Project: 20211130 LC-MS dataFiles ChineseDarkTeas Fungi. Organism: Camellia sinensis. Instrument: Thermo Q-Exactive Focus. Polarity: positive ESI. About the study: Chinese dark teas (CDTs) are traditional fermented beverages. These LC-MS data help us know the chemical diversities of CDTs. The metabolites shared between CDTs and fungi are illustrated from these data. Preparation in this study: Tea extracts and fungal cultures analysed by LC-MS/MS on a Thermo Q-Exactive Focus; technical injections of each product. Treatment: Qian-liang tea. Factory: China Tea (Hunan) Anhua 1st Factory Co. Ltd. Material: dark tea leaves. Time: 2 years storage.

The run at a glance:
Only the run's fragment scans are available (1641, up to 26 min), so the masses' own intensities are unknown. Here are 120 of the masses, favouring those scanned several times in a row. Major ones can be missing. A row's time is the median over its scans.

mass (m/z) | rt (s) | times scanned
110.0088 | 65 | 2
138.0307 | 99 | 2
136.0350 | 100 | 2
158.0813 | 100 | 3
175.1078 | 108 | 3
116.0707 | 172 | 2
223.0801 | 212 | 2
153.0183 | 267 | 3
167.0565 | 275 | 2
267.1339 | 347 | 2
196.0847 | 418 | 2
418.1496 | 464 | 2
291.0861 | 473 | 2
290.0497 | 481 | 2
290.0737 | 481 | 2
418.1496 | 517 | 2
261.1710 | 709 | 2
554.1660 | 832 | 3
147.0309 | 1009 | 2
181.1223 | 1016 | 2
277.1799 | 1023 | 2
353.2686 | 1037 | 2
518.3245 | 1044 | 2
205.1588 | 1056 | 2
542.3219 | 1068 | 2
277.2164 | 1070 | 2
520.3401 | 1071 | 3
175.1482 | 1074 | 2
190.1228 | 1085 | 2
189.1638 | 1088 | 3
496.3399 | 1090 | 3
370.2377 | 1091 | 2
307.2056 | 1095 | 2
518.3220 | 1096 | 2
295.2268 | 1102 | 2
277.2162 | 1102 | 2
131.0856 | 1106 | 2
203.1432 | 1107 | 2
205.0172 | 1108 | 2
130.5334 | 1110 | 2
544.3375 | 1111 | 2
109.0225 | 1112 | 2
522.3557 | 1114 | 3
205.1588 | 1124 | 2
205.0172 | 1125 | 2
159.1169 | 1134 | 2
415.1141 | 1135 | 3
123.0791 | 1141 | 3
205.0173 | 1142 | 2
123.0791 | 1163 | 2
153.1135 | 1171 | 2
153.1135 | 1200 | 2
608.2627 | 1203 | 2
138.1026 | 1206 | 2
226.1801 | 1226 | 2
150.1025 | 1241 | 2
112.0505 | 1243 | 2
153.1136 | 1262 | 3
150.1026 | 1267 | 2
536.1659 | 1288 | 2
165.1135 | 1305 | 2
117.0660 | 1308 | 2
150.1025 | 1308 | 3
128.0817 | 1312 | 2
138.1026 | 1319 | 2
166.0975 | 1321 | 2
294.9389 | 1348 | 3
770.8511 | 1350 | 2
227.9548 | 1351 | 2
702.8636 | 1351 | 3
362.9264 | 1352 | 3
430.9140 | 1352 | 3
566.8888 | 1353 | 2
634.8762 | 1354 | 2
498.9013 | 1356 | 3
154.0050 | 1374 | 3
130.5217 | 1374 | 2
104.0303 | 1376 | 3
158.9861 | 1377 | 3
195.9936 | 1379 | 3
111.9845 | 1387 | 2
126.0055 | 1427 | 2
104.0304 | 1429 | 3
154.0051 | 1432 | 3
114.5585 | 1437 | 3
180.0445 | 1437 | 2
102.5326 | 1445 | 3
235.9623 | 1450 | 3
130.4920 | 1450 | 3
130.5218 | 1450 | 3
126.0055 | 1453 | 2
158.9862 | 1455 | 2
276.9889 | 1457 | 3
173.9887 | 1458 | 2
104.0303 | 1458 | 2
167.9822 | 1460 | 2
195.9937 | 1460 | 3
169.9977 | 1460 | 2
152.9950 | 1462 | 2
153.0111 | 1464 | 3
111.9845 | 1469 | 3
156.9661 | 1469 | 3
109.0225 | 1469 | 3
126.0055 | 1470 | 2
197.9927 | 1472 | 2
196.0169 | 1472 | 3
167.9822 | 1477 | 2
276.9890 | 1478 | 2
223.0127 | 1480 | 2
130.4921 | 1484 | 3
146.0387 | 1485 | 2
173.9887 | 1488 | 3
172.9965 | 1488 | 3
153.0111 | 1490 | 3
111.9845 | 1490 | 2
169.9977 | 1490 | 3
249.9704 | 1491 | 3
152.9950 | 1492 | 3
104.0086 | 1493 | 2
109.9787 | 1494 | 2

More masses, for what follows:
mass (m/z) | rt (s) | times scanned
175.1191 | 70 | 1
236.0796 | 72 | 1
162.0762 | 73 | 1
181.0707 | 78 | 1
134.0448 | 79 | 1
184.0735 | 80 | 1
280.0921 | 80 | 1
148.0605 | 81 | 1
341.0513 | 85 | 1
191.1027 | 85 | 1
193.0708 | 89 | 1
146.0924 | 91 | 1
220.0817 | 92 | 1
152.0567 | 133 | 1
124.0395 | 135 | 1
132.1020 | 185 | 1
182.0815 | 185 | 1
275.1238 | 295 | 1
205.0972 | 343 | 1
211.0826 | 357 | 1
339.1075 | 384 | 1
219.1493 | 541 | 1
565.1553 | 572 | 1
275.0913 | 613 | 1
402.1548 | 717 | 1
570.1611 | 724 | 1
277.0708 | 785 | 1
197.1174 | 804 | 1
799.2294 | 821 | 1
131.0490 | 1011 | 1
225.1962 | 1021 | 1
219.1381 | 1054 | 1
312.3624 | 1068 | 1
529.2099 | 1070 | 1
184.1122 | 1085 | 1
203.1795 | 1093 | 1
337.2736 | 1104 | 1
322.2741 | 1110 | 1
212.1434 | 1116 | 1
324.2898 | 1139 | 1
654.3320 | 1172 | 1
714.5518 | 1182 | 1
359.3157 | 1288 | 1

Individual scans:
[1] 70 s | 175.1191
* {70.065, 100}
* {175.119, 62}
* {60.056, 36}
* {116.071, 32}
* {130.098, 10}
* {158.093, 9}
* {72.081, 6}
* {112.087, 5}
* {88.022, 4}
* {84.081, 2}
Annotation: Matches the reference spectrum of Arginine. Formula C6H14N4O2, ion [M+H]+, structure N=C(N)NCCCC(N)C(=O)O.
Peak formulas, by exact mass:
175.119 C6H15N4O2+ precursor
158.093 C6H12N3O2+
130.098 C5H12N3O+
116.071 C5H10NO2+
112.087 C5H10N3+
72.081 C4H10N+
70.065 C4H8N+

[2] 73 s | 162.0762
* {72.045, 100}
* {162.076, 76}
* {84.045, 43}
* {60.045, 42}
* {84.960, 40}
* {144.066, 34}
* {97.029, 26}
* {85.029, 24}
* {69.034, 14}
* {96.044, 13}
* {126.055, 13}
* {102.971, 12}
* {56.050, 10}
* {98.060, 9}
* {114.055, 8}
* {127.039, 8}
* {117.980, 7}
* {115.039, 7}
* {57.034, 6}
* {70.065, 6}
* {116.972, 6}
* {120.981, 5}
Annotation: C6H13NO5, seen as [M+H-H2O]+. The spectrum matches Glucosamine, NC1C(O)OC(CO)C(O)C1O (MSI level 2). Could also be 2-amino-3,4,5,6-tetrahydroxyhexanal (NC(C=O)C(O)C(O)C(O)CO). Compound class: Organooxygen compounds.
Peak formulas, by exact mass:
162.076 C6H12NO4+ precursor
144.066 C6H10NO3+
127.039 C6H7O3+
126.055 C6H8NO2+
115.039 C5H7O3+
114.055 C5H8NO2+
98.060 C5H8NO+
97.029 C5H5O2+
96.044 C5H6NO+
85.029 C4H5O2+
84.045 C4H6NO+
72.045 C3H6NO+
70.065 C4H8N+
69.034 C4H5O+
60.045 C2H6NO+
57.034 C3H5O+
56.050 C3H6N+

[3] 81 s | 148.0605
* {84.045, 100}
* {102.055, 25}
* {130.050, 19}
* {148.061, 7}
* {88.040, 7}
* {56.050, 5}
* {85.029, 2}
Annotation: [M+H]+, C5H9NO4, NC(CCC(=O)O)C(=O)O, glutamic acid [level 2]. Compound class: Organic acids and derivatives / Carboxylic acids and derivatives.
Peak formulas, by exact mass:
148.061 C5H10NO4+ precursor
130.050 C5H8NO3+
102.055 C4H8NO2+
85.029 C4H5O2+
84.045 C4H6NO+
56.050 C3H6N+

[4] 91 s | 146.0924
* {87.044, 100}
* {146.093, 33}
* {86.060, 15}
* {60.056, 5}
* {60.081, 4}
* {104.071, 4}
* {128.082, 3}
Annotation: C5H11N3O2, seen as [M+H]+. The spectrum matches 4-guanidinobutanoic acid, N=C(N)NCCCC(=O)O (MSI level 2).
Peak formulas, by exact mass:
146.093 C5H12N3O2+ precursor
128.082 C5H10N3O+
104.071 C4H10NO2+
87.044 C4H7O2+
86.060 C4H8NO+
60.081 C3H10N+

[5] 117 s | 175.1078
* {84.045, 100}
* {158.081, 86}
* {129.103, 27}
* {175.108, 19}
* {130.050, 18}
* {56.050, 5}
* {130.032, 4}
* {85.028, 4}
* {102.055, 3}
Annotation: Likely Theanine, CCNC(=O)CCC(N)C(=O)O (C7H14N2O3, [M+H]+). Confidence 0.88. Likely class: Carboxylic acids and derivatives.
Peak formulas, by exact mass:
175.108 C7H15N2O3+ precursor
158.081 C7H12NO3+
130.050 C5H8NO3+
129.103 C6H13N2O+
85.028 C4H5O2+
84.045 C4H6NO+
56.050 C3H6N+
Ranked candidates for C7H14N2O3 [M+H]+:
Theanine, CCNC(=O)CCC(N)C(=O)O 0.88
something else 0.12

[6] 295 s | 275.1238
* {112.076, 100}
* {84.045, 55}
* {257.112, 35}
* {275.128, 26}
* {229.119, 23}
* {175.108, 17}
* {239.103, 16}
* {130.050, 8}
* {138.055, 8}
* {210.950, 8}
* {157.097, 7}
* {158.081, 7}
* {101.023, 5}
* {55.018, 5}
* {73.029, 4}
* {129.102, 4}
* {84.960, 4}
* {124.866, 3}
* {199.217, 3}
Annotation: Likely CCNC(=O)CCC(NC(=O)CCC(=O)O)C(=O)O (C11H18N2O6, [M+H]+). Confidence 0.77.
Peak formulas, by exact mass:
239.103 C11H15N2O4+
229.119 C10H17N2O4+
175.108 C7H15N2O3+
158.081 C7H12NO3+
157.097 C7H13N2O2+
138.055 C7H8NO2+
130.050 C5H8NO3+
129.102 C6H13N2O+
112.076 C6H10NO+
101.023 C4H5O3+
84.045 C4H6NO+
73.029 C3H5O2+
55.018 C3H3O+
Ranked candidates for C11H18N2O6 [M+H]+:
CCNC(=O)CCC(NC(=O)CCC(=O)O)C(=O)O 0.77
something else 0.23

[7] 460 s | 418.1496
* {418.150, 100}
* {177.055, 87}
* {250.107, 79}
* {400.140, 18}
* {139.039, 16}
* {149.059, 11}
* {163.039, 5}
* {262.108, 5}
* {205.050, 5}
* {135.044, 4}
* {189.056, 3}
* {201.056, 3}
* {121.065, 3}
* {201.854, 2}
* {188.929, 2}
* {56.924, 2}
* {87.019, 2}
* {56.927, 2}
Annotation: [M+H]+ of C21H23NO8. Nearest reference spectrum N-ethyl-2-pyrrolidinone substituted flavan-3-ols (three hydroxy groups on B-ring), O1c2c(c(O)cc(O)c2C2CCC(=O)N2CC)CC(O)C1c1cc(O)c(O)c(O)c1; the fit is partial, so an isomer is as likely. (Flavonoids).
Peak formulas, by exact mass:
418.150 C21H24NO8+ precursor
250.107 C13H16NO4+
205.050 C11H9O4+
201.056 C12H9O3+
177.055 C10H9O3+
163.039 C9H7O3+
139.039 C7H7O3+
135.044 C8H7O2+

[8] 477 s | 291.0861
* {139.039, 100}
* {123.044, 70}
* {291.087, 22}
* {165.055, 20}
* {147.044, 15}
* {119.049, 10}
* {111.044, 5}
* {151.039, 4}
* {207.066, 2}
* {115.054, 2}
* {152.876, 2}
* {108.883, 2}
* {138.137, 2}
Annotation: C15H14O6, seen as [M+H]+. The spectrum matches epicatechin, Oc1cc(O)c2c(c1)OC(c1ccc(O)c(O)c1)C(O)C2 (MSI level 2). Alternative with the same formula: 3`,4,4`,5,7-Pentahydroxyflavan (Oc1cc(O)c2c(c1)OC(c1ccc(O)c(O)c1)CC2O).
Peak formulas, by exact mass:
291.087 C15H15O6+ precursor
207.066 C11H11O4+
165.055 C9H9O3+
151.039 C8H7O3+
147.044 C9H7O2+
139.039 C7H7O3+
123.044 C7H7O2+
119.049 C8H7O+
111.044 C6H7O2+

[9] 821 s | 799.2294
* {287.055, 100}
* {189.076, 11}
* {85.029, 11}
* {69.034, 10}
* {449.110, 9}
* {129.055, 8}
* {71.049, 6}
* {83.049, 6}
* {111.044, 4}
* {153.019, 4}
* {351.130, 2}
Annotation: Tentatively CC(=O)OC1C(C)OC(OCC2OC(Oc3c(-c4ccc(O)cc4)oc4cc(O)cc(O)c4c3=O)C(OC3OC(CO)C(O)C(O)C3O)C(O)C2O)C(O)C1O or a related isomer (C35H42O21, [M+H]+). Confidence 0.52. Likely class: Flavonoids.
Peak formulas, by exact mass:
449.110 C21H21O11+
287.055 C15H11O6+
189.076 C8H13O5+
153.019 C7H5O4+
129.055 C6H9O3+
111.044 C6H7O2+
85.029 C4H5O2+
83.049 C5H7O+
71.049 C4H7O+
69.034 C4H5O+
Ranked candidates for C35H42O21 [M+H]+:
CC(=O)OC1C(C)OC(OCC2OC(Oc3c(-c4ccc(O)cc4)oc4cc(O)cc(O)c4c3=O)C(OC3OC(CO)C(O)C(O)C3O)C(O)C2O)C(O)C1O 0.08
CC(=O)OC1C(C)OC(OC2C(Oc3c(-c4ccc(O)cc4)oc4cc(OC5OC(CO)C(O)C(O)C5O)cc(O)c4c3=O)OC(CO)C(O)C2O)C(O)C1O (in silico) 0.05
something else 0.87

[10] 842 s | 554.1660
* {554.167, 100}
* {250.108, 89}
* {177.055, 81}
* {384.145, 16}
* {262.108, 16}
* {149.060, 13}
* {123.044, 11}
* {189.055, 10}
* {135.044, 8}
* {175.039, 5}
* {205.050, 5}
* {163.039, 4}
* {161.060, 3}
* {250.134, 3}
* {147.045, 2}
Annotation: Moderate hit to Purines I-IV gallate, CCN1C(=O)CCC1c1c(O)cc(O)c2c1OC(c1ccc(O)c(O)c1)C(OC(=O)c1cc(O)c(O)c(O)c1)C2; C28H27NO11 as [M+H]+. The formula is firmer than the structure.
Peak formulas, by exact mass:
554.167 C28H28NO11+ precursor
384.145 C21H22NO6+
262.108 C14H16NO4+
250.108 C13H16NO4+
205.050 C11H9O4+
189.055 C11H9O3+
177.055 C10H9O3+
123.044 C7H7O2+

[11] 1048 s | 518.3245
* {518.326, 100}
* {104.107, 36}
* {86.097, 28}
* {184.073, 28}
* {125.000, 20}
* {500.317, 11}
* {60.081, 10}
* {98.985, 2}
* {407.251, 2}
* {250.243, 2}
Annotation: lysophosphatidylcholine; LPC 18:3; C26H48NO7P; [M+H]+.
Peak formulas, by exact mass:
518.326 C26H49NO7P+ precursor
184.073 C5H15NO4P+
125.000 C2H6O4P+
104.107 C5H14NO+
98.985 H4O4P+
86.097 C5H12N+
60.081 C3H10N+

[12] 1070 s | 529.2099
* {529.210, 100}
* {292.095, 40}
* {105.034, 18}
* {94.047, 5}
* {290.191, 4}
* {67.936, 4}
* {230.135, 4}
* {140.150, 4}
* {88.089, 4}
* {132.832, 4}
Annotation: Likely Asperphenamate, O=C(NC(COC(=O)C(Cc1ccccc1)NC(=O)c1ccccc1)Cc1ccccc1)c1ccccc1 (C32H30N2O4, [M+Na]+). Confidence 0.79. Likely class: Carboxylic acids and derivatives.
Peak formulas, by exact mass:
529.210 C32H30N2NaO4+ precursor
292.095 C16H15NNaO3+
290.191 C21H24N+
105.034 C7H5O+ benzoyl
Ranked candidates for C32H30N2O4 [M+Na]+:
Asperphenamate, O=C(NC(COC(=O)C(Cc1ccccc1)NC(=O)c1ccccc1)Cc1ccccc1)c1ccccc1 0.79
something else 0.21

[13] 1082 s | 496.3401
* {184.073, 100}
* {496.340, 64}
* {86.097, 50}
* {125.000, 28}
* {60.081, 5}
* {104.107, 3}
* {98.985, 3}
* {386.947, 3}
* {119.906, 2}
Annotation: [M+H]+ of LPC 16:0, C24H50NO7P (rule-based lipid annotation).
Peak formulas, by exact mass:
496.340 C24H51NO7P+ precursor
184.073 C5H15NO4P+
125.000 C2H6O4P+
86.097 C5H12N+
60.081 C3H10N+

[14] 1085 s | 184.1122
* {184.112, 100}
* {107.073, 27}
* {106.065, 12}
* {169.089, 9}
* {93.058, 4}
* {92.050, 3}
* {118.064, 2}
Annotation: Tentatively 4-methyl-N-phenylaniline, Cc1ccc(Nc2ccccc2)cc1 or a related isomer (C13H13N, [M+H]+). Confidence 0.53. Likely class: Benzene and substituted derivatives.
Peak formulas, by exact mass:
184.112 C13H14N+ precursor
169.089 C12H11N+•
118.064 C8H8N+
107.073 C7H9N+•
106.065 C7H8N+
93.058 C6H7N+•
92.050 C6H6N+

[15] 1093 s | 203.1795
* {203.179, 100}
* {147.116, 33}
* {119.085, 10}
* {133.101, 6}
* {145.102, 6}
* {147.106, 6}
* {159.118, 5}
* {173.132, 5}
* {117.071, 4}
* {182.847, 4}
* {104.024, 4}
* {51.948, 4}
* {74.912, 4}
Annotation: [M+H-H2O]+ of C15H24O; best candidate, uncertain: 2,6-di-tert-butyl-4-methylphenol, Cc1cc(C(C)(C)C)c(O)c(C(C)(C)C)c1. Confidence 0.53.
Peak formulas, by exact mass:
203.179 C15H23+ precursor
173.132 C13H17+
159.118 C12H15+
147.116 C11H15+
145.102 C11H13+
133.101 C10H13+
119.085 C9H11+
117.071 C9H9+
Ranked candidates for C15H24O [M+H-H2O]+:
2,6-di-tert-butyl-4-methylphenol, Cc1cc(C(C)(C)C)c(O)c(C(C)(C)C)c1 0.53
something else 0.47

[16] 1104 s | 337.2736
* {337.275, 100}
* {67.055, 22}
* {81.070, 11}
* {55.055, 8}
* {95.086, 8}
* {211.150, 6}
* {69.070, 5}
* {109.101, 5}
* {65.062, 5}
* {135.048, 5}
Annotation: A weak lead: MG 18:2, C21H38O4, [M+H-H2O]+. Confidence 0.68.
Peak formulas, by exact mass:
337.275 C21H37O3+ precursor
109.101 C8H13+
95.086 C7H11+
81.070 C6H9+
69.070 C5H9+
67.055 C5H7+
55.055 C4H7+

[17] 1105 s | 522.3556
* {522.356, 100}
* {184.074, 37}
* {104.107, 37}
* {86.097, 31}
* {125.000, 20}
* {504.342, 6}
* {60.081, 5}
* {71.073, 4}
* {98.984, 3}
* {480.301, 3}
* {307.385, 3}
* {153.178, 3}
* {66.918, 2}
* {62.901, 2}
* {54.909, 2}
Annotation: LPC 18:1, C26H52NO7P, [M+H]+; lysophosphatidylcholine by its class-specific fragments.
Peak formulas, by exact mass:
522.356 C26H53NO7P+ precursor
184.074 C5H15NO4P+
125.000 C2H6O4P+
104.107 C5H14NO+
98.984 H4O4P+
86.097 C5H12N+
60.081 C3H10N+

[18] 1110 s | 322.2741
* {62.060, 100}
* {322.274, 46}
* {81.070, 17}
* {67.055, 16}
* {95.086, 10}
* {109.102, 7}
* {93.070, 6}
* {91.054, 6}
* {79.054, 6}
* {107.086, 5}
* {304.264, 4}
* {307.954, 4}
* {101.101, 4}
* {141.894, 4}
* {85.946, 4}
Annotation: A weak lead: NAE 18:3, C20H35NO2, [M+H]+. Confidence 0.94.
Peak formulas, by exact mass:
322.274 C20H36NO2+ precursor
304.264 C20H34NO+
109.102 C8H13+
107.086 C8H11+
95.086 C7H11+
93.070 C7H9+
91.054 C7H7+
81.070 C6H9+
79.054 C6H7+
67.055 C5H7+
62.060 C2H8NO+

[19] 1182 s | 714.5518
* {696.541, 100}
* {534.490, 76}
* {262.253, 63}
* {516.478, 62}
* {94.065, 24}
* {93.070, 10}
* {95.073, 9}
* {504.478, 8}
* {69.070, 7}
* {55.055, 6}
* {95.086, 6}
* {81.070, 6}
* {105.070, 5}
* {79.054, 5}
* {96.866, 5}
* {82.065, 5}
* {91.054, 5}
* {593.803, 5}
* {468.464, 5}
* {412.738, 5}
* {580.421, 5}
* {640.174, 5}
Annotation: A weak lead: HexCer 34:2;O3, C40H75NO9, [M+H]+. Confidence 0.60.
Peak formulas, by exact mass:
696.541 C40H74NO8+
534.490 C34H64NO3+
516.478 C34H62NO2+
504.478 C33H62NO2+
262.253 C18H32N+
105.070 C8H9+
95.086 C7H11+
94.065 C6H8N+
93.070 C7H9+
91.054 C7H7+
82.065 C5H8N+
81.070 C6H9+
79.054 C6H7+
69.070 C5H9+
55.055 C4H7+

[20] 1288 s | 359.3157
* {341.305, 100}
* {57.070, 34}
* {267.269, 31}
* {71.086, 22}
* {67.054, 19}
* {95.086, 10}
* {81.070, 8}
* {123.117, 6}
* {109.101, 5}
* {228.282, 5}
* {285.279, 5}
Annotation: Level 3: C21H42O4 | [M+H]+ | MG 18:0 or isomer. The spectrum gives chain length, not branching or attachment site.
Peak formulas, by exact mass:
341.305 C21H41O3+
285.279 C18H37O2+
267.269 C18H35O+
123.117 C9H15+
109.101 C8H13+
95.086 C7H11+
81.070 C6H9+
71.086 C5H11+
67.054 C5H7+
57.070 C4H9+

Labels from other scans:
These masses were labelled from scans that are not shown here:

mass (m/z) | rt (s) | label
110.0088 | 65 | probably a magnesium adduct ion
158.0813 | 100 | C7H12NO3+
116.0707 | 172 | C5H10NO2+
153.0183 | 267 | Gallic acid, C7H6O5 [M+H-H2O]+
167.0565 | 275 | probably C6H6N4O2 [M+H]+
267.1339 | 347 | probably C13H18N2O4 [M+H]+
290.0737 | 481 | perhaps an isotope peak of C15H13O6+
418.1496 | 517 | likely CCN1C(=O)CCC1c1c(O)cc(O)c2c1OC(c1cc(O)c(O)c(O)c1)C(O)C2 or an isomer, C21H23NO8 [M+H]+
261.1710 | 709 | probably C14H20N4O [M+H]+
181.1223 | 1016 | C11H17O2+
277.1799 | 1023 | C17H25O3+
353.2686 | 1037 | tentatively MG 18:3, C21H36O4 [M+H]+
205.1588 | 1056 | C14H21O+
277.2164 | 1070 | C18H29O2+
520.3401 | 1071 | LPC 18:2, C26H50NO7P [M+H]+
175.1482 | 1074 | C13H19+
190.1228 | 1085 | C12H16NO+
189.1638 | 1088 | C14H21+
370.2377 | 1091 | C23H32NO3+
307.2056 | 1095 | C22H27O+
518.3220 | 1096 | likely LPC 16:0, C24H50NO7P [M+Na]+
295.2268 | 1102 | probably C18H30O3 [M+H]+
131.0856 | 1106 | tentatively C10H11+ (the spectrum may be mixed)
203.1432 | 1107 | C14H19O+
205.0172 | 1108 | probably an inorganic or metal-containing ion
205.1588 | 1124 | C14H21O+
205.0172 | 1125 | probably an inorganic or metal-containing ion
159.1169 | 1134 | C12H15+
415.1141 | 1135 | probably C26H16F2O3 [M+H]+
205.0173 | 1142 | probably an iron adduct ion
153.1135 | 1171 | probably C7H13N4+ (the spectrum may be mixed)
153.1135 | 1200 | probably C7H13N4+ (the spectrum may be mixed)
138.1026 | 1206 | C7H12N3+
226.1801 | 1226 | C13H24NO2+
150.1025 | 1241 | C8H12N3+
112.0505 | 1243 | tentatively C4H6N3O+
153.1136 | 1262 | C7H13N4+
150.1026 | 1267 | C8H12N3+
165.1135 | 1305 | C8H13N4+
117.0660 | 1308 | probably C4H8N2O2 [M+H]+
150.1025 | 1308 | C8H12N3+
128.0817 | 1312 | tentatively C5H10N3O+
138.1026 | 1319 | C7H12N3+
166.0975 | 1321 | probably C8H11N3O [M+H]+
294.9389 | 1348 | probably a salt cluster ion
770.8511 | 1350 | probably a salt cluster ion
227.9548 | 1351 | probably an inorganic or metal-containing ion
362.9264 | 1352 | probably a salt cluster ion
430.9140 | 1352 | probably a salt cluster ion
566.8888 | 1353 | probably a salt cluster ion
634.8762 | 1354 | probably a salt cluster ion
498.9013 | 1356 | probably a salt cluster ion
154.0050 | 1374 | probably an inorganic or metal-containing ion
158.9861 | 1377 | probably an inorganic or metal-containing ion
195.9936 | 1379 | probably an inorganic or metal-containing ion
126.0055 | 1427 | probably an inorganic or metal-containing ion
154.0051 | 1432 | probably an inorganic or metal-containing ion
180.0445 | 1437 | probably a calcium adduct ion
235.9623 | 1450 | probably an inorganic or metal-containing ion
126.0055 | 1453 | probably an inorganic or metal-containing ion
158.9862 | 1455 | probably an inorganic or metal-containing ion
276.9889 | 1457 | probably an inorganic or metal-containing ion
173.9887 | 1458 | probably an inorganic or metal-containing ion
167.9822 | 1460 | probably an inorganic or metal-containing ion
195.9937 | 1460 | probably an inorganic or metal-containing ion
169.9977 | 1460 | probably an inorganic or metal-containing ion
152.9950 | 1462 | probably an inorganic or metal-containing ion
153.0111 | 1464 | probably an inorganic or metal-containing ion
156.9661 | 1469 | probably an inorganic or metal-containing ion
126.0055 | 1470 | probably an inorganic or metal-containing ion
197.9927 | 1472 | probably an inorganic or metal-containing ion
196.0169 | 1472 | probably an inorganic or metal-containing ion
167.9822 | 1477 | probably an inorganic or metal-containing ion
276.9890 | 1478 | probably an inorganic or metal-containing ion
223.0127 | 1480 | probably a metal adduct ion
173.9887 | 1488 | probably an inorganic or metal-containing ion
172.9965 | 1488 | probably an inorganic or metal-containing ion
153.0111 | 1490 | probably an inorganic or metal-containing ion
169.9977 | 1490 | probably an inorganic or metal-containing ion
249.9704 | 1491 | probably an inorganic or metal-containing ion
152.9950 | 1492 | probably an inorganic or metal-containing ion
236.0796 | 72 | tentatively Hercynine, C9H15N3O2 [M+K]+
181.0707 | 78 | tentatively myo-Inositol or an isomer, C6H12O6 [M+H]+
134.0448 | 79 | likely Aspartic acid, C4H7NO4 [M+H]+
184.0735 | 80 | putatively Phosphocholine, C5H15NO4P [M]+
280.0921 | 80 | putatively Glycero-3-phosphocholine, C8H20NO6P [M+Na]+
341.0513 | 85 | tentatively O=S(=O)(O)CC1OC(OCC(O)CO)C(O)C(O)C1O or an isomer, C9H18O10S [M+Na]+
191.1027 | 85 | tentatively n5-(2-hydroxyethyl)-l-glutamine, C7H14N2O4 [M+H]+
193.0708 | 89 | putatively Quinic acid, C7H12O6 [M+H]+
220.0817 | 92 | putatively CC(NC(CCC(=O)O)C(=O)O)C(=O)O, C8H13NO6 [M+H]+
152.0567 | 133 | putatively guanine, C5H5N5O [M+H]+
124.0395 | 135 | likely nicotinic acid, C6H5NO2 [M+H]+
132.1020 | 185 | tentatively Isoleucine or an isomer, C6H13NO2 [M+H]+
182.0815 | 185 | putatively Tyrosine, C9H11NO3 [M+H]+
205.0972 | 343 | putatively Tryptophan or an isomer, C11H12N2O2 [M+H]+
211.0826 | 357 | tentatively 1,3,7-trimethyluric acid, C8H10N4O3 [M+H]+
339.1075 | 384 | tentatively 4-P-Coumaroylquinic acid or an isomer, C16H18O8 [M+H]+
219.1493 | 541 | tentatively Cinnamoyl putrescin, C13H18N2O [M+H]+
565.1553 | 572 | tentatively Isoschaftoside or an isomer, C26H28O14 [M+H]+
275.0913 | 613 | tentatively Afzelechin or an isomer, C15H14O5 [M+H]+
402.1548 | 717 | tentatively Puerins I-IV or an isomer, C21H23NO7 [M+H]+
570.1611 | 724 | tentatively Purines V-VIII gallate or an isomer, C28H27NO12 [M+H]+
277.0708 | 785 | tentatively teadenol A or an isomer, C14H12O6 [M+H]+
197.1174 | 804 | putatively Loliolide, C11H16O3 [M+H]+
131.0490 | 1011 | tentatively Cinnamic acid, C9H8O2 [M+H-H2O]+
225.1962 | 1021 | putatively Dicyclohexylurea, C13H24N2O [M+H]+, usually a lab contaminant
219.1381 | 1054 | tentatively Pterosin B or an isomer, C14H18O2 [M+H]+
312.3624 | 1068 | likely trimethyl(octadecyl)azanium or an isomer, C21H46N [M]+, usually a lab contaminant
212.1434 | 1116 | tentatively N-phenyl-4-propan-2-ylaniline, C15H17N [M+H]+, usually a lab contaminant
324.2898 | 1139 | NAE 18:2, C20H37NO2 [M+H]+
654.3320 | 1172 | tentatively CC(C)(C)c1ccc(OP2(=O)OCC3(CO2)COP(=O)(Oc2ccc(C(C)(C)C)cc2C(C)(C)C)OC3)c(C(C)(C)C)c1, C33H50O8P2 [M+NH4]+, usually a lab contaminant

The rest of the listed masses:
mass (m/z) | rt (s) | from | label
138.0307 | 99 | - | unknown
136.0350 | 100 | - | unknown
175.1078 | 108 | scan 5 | likely Theanine, C7H14N2O3 [M+H]+
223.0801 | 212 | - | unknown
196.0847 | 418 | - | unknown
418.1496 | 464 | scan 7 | tentatively N-ethyl-2-pyrrolidinone substituted flavan-3-ols (three hydroxy groups on B-ring) or an isomer, C21H23NO8 [M+H]+
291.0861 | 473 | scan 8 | putatively epicatechin or an isomer, C15H14O6 [M+H]+
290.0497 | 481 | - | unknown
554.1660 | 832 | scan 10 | tentatively Purines I-IV gallate or an isomer, C28H27NO11 [M+H]+
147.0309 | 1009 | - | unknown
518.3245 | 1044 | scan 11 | LPC 18:3, C26H48NO7P [M+H]+
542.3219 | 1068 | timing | probably [M+Na]+ of the molecule that gives 520.3401 (LPC 18:2)
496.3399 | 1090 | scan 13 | LPC 16:0, C24H50NO7P [M+H]+
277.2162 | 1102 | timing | probably [M+H-H2O]+ of the molecule that gives 295.2268 (C18H30O3)
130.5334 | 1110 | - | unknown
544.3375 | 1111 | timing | probably [M+Na]+ of the molecule that gives 522.3557 (LPC 18:1)
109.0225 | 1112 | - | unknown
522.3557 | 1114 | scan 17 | LPC 18:1, C26H52NO7P [M+H]+
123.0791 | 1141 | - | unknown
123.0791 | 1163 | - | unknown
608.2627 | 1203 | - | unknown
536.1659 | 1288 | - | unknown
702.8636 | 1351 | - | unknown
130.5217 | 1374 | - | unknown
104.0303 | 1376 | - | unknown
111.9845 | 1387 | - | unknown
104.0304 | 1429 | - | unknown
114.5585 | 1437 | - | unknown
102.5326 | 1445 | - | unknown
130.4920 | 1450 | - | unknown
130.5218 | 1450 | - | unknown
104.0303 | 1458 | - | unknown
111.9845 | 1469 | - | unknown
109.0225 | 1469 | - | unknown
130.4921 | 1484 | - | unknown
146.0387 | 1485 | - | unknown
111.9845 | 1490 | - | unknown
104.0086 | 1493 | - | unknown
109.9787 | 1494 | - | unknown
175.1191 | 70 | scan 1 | putatively Arginine, C6H14N4O2 [M+H]+
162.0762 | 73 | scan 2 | putatively Glucosamine or an isomer, C6H13NO5 [M+H-H2O]+
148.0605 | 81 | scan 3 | putatively glutamic acid, C5H9NO4 [M+H]+
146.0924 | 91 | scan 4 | putatively 4-guanidinobutanoic acid, C5H11N3O2 [M+H]+
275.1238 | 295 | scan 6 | likely CCNC(=O)CCC(NC(=O)CCC(=O)O)C(=O)O, C11H18N2O6 [M+H]+
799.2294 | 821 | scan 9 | tentatively CC(=O)OC1C(C)OC(OCC2OC(Oc3c(-c4ccc(O)cc4)oc4cc(O)cc(O)c4c3=O)C(OC3OC(CO)C(O)C(O)C3O)C(O)C2O)C(O)C1O or an isomer, C35H42O21 [M+H]+
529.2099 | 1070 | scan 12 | likely Asperphenamate, C32H30N2O4 [M+Na]+
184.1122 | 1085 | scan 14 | tentatively 4-methyl-N-phenylaniline or an isomer, C13H13N [M+H]+, usually a lab contaminant
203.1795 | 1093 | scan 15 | tentatively 2,6-di-tert-butyl-4-methylphenol, C15H24O [M+H-H2O]+, usually a lab contaminant
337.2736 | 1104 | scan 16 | tentatively MG 18:2, C21H38O4 [M+H-H2O]+
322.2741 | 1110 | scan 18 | tentatively NAE 18:3, C20H35NO2 [M+H]+
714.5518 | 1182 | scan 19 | tentatively HexCer 34:2;O3, C40H75NO9 [M+H]+
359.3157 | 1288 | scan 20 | tentatively MG 18:0 or an isomer, C21H42O4 [M+H]+

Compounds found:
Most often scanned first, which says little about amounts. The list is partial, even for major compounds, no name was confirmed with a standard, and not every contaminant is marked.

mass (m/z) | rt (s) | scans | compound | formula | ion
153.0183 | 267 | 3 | Gallic acid | C7H6O5 | [M+H-H2O]+
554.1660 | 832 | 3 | tentatively Purines I-IV gallate or an isomer | C28H27NO11 | [M+H]+
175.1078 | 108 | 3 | likely Theanine | C7H14N2O3 | [M+H]+
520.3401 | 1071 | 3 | LPC 18:2 | C26H50NO7P | [M+H]+
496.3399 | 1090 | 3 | LPC 16:0 | C24H50NO7P | [M+H]+
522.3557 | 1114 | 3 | LPC 18:1 | C26H52NO7P | [M+H]+
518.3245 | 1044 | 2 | LPC 18:3 | C26H48NO7P | [M+H]+
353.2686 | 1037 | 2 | tentatively MG 18:3 | C21H36O4 | [M+H]+
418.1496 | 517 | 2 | likely CCN1C(=O)CCC1c1c(O)cc(O)c2c1OC(c1cc(O)c(O)c(O)c1)C(O)C2 or an isomer | C21H23NO8 | [M+H]+
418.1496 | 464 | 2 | tentatively N-ethyl-2-pyrrolidinone substituted flavan-3-ols (three hydroxy groups on B-ring) or an isomer | C21H23NO8 | [M+H]+
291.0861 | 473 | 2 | putatively epicatechin or an isomer | C15H14O6 | [M+H]+
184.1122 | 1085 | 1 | tentatively 4-methyl-N-phenylaniline or an isomer, usually a lab contaminant | C13H13N | [M+H]+
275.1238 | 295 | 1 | likely CCNC(=O)CCC(NC(=O)CCC(=O)O)C(=O)O | C11H18N2O6 | [M+H]+
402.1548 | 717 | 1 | tentatively Puerins I-IV or an isomer | C21H23NO7 | [M+H]+
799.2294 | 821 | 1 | tentatively CC(=O)OC1C(C)OC(OCC2OC(Oc3c(-c4ccc(O)cc4)oc4cc(O)cc(O)c4c3=O)C(OC3OC(CO)C(O)C(O)C3O)C(O)C2O)C(O)C1O or an isomer | C35H42O21 | [M+H]+
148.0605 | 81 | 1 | putatively glutamic acid | C5H9NO4 | [M+H]+
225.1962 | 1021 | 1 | putatively Dicyclohexylurea, usually a lab contaminant | C13H24N2O | [M+H]+
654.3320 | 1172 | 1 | tentatively CC(C)(C)c1ccc(OP2(=O)OCC3(CO2)COP(=O)(Oc2ccc(C(C)(C)C)cc2C(C)(C)C)OC3)c(C(C)(C)C)c1, usually a lab contaminant | C33H50O8P2 | [M+NH4]+
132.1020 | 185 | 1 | tentatively Isoleucine or an isomer | C6H13NO2 | [M+H]+
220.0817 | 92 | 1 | putatively CC(NC(CCC(=O)O)C(=O)O)C(=O)O | C8H13NO6 | [M+H]+
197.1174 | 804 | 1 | putatively Loliolide | C11H16O3 | [M+H]+
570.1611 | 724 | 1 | tentatively Purines V-VIII gallate or an isomer | C28H27NO12 | [M+H]+
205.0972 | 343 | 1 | putatively Tryptophan or an isomer | C11H12N2O2 | [M+H]+
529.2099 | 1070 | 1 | likely Asperphenamate | C32H30N2O4 | [M+Na]+
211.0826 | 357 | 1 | tentatively 1,3,7-trimethyluric acid | C8H10N4O3 | [M+H]+
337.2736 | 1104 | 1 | tentatively MG 18:2 | C21H38O4 | [M+H-H2O]+
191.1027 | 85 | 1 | tentatively n5-(2-hydroxyethyl)-l-glutamine | C7H14N2O4 | [M+H]+
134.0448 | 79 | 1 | likely Aspartic acid | C4H7NO4 | [M+H]+
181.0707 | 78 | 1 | tentatively myo-Inositol or an isomer | C6H12O6 | [M+H]+
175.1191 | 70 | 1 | putatively Arginine | C6H14N4O2 | [M+H]+
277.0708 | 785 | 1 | tentatively teadenol A or an isomer | C14H12O6 | [M+H]+
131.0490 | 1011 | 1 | tentatively Cinnamic acid | C9H8O2 | [M+H-H2O]+
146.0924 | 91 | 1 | putatively 4-guanidinobutanoic acid | C5H11N3O2 | [M+H]+
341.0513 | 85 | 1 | tentatively O=S(=O)(O)CC1OC(OCC(O)CO)C(O)C(O)C1O or an isomer | C9H18O10S | [M+Na]+
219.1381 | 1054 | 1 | tentatively Pterosin B or an isomer | C14H18O2 | [M+H]+
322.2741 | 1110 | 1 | tentatively NAE 18:3 | C20H35NO2 | [M+H]+
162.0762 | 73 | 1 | putatively Glucosamine or an isomer | C6H13NO5 | [M+H-H2O]+
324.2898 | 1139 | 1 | NAE 18:2 | C20H37NO2 | [M+H]+
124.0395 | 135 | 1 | likely nicotinic acid | C6H5NO2 | [M+H]+
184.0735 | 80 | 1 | putatively Phosphocholine | C5H15NO4P | [M]+
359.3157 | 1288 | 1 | tentatively MG 18:0 or an isomer | C21H42O4 | [M+H]+
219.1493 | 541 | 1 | tentatively Cinnamoyl putrescin | C13H18N2O | [M+H]+
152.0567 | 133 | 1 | putatively guanine | C5H5N5O | [M+H]+
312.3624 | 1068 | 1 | likely trimethyl(octadecyl)azanium or an isomer, usually a lab contaminant | C21H46N | [M]+
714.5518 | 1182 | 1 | tentatively HexCer 34:2;O3 | C40H75NO9 | [M+H]+
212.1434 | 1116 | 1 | tentatively N-phenyl-4-propan-2-ylaniline, usually a lab contaminant | C15H17N | [M+H]+
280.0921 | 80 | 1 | putatively Glycero-3-phosphocholine | C8H20NO6P | [M+Na]+
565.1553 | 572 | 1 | tentatively Isoschaftoside or an isomer | C26H28O14 | [M+H]+
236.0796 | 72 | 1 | tentatively Hercynine | C9H15N3O2 | [M+K]+
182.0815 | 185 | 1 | putatively Tyrosine | C9H11NO3 | [M+H]+
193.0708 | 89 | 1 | putatively Quinic acid | C7H12O6 | [M+H]+
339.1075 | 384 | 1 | tentatively 4-P-Coumaroylquinic acid or an isomer | C16H18O8 | [M+H]+
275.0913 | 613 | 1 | tentatively Afzelechin or an isomer | C15H14O5 | [M+H]+
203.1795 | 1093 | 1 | tentatively 2,6-di-tert-butyl-4-methylphenol, usually a lab contaminant | C15H24O | [M+H-H2O]+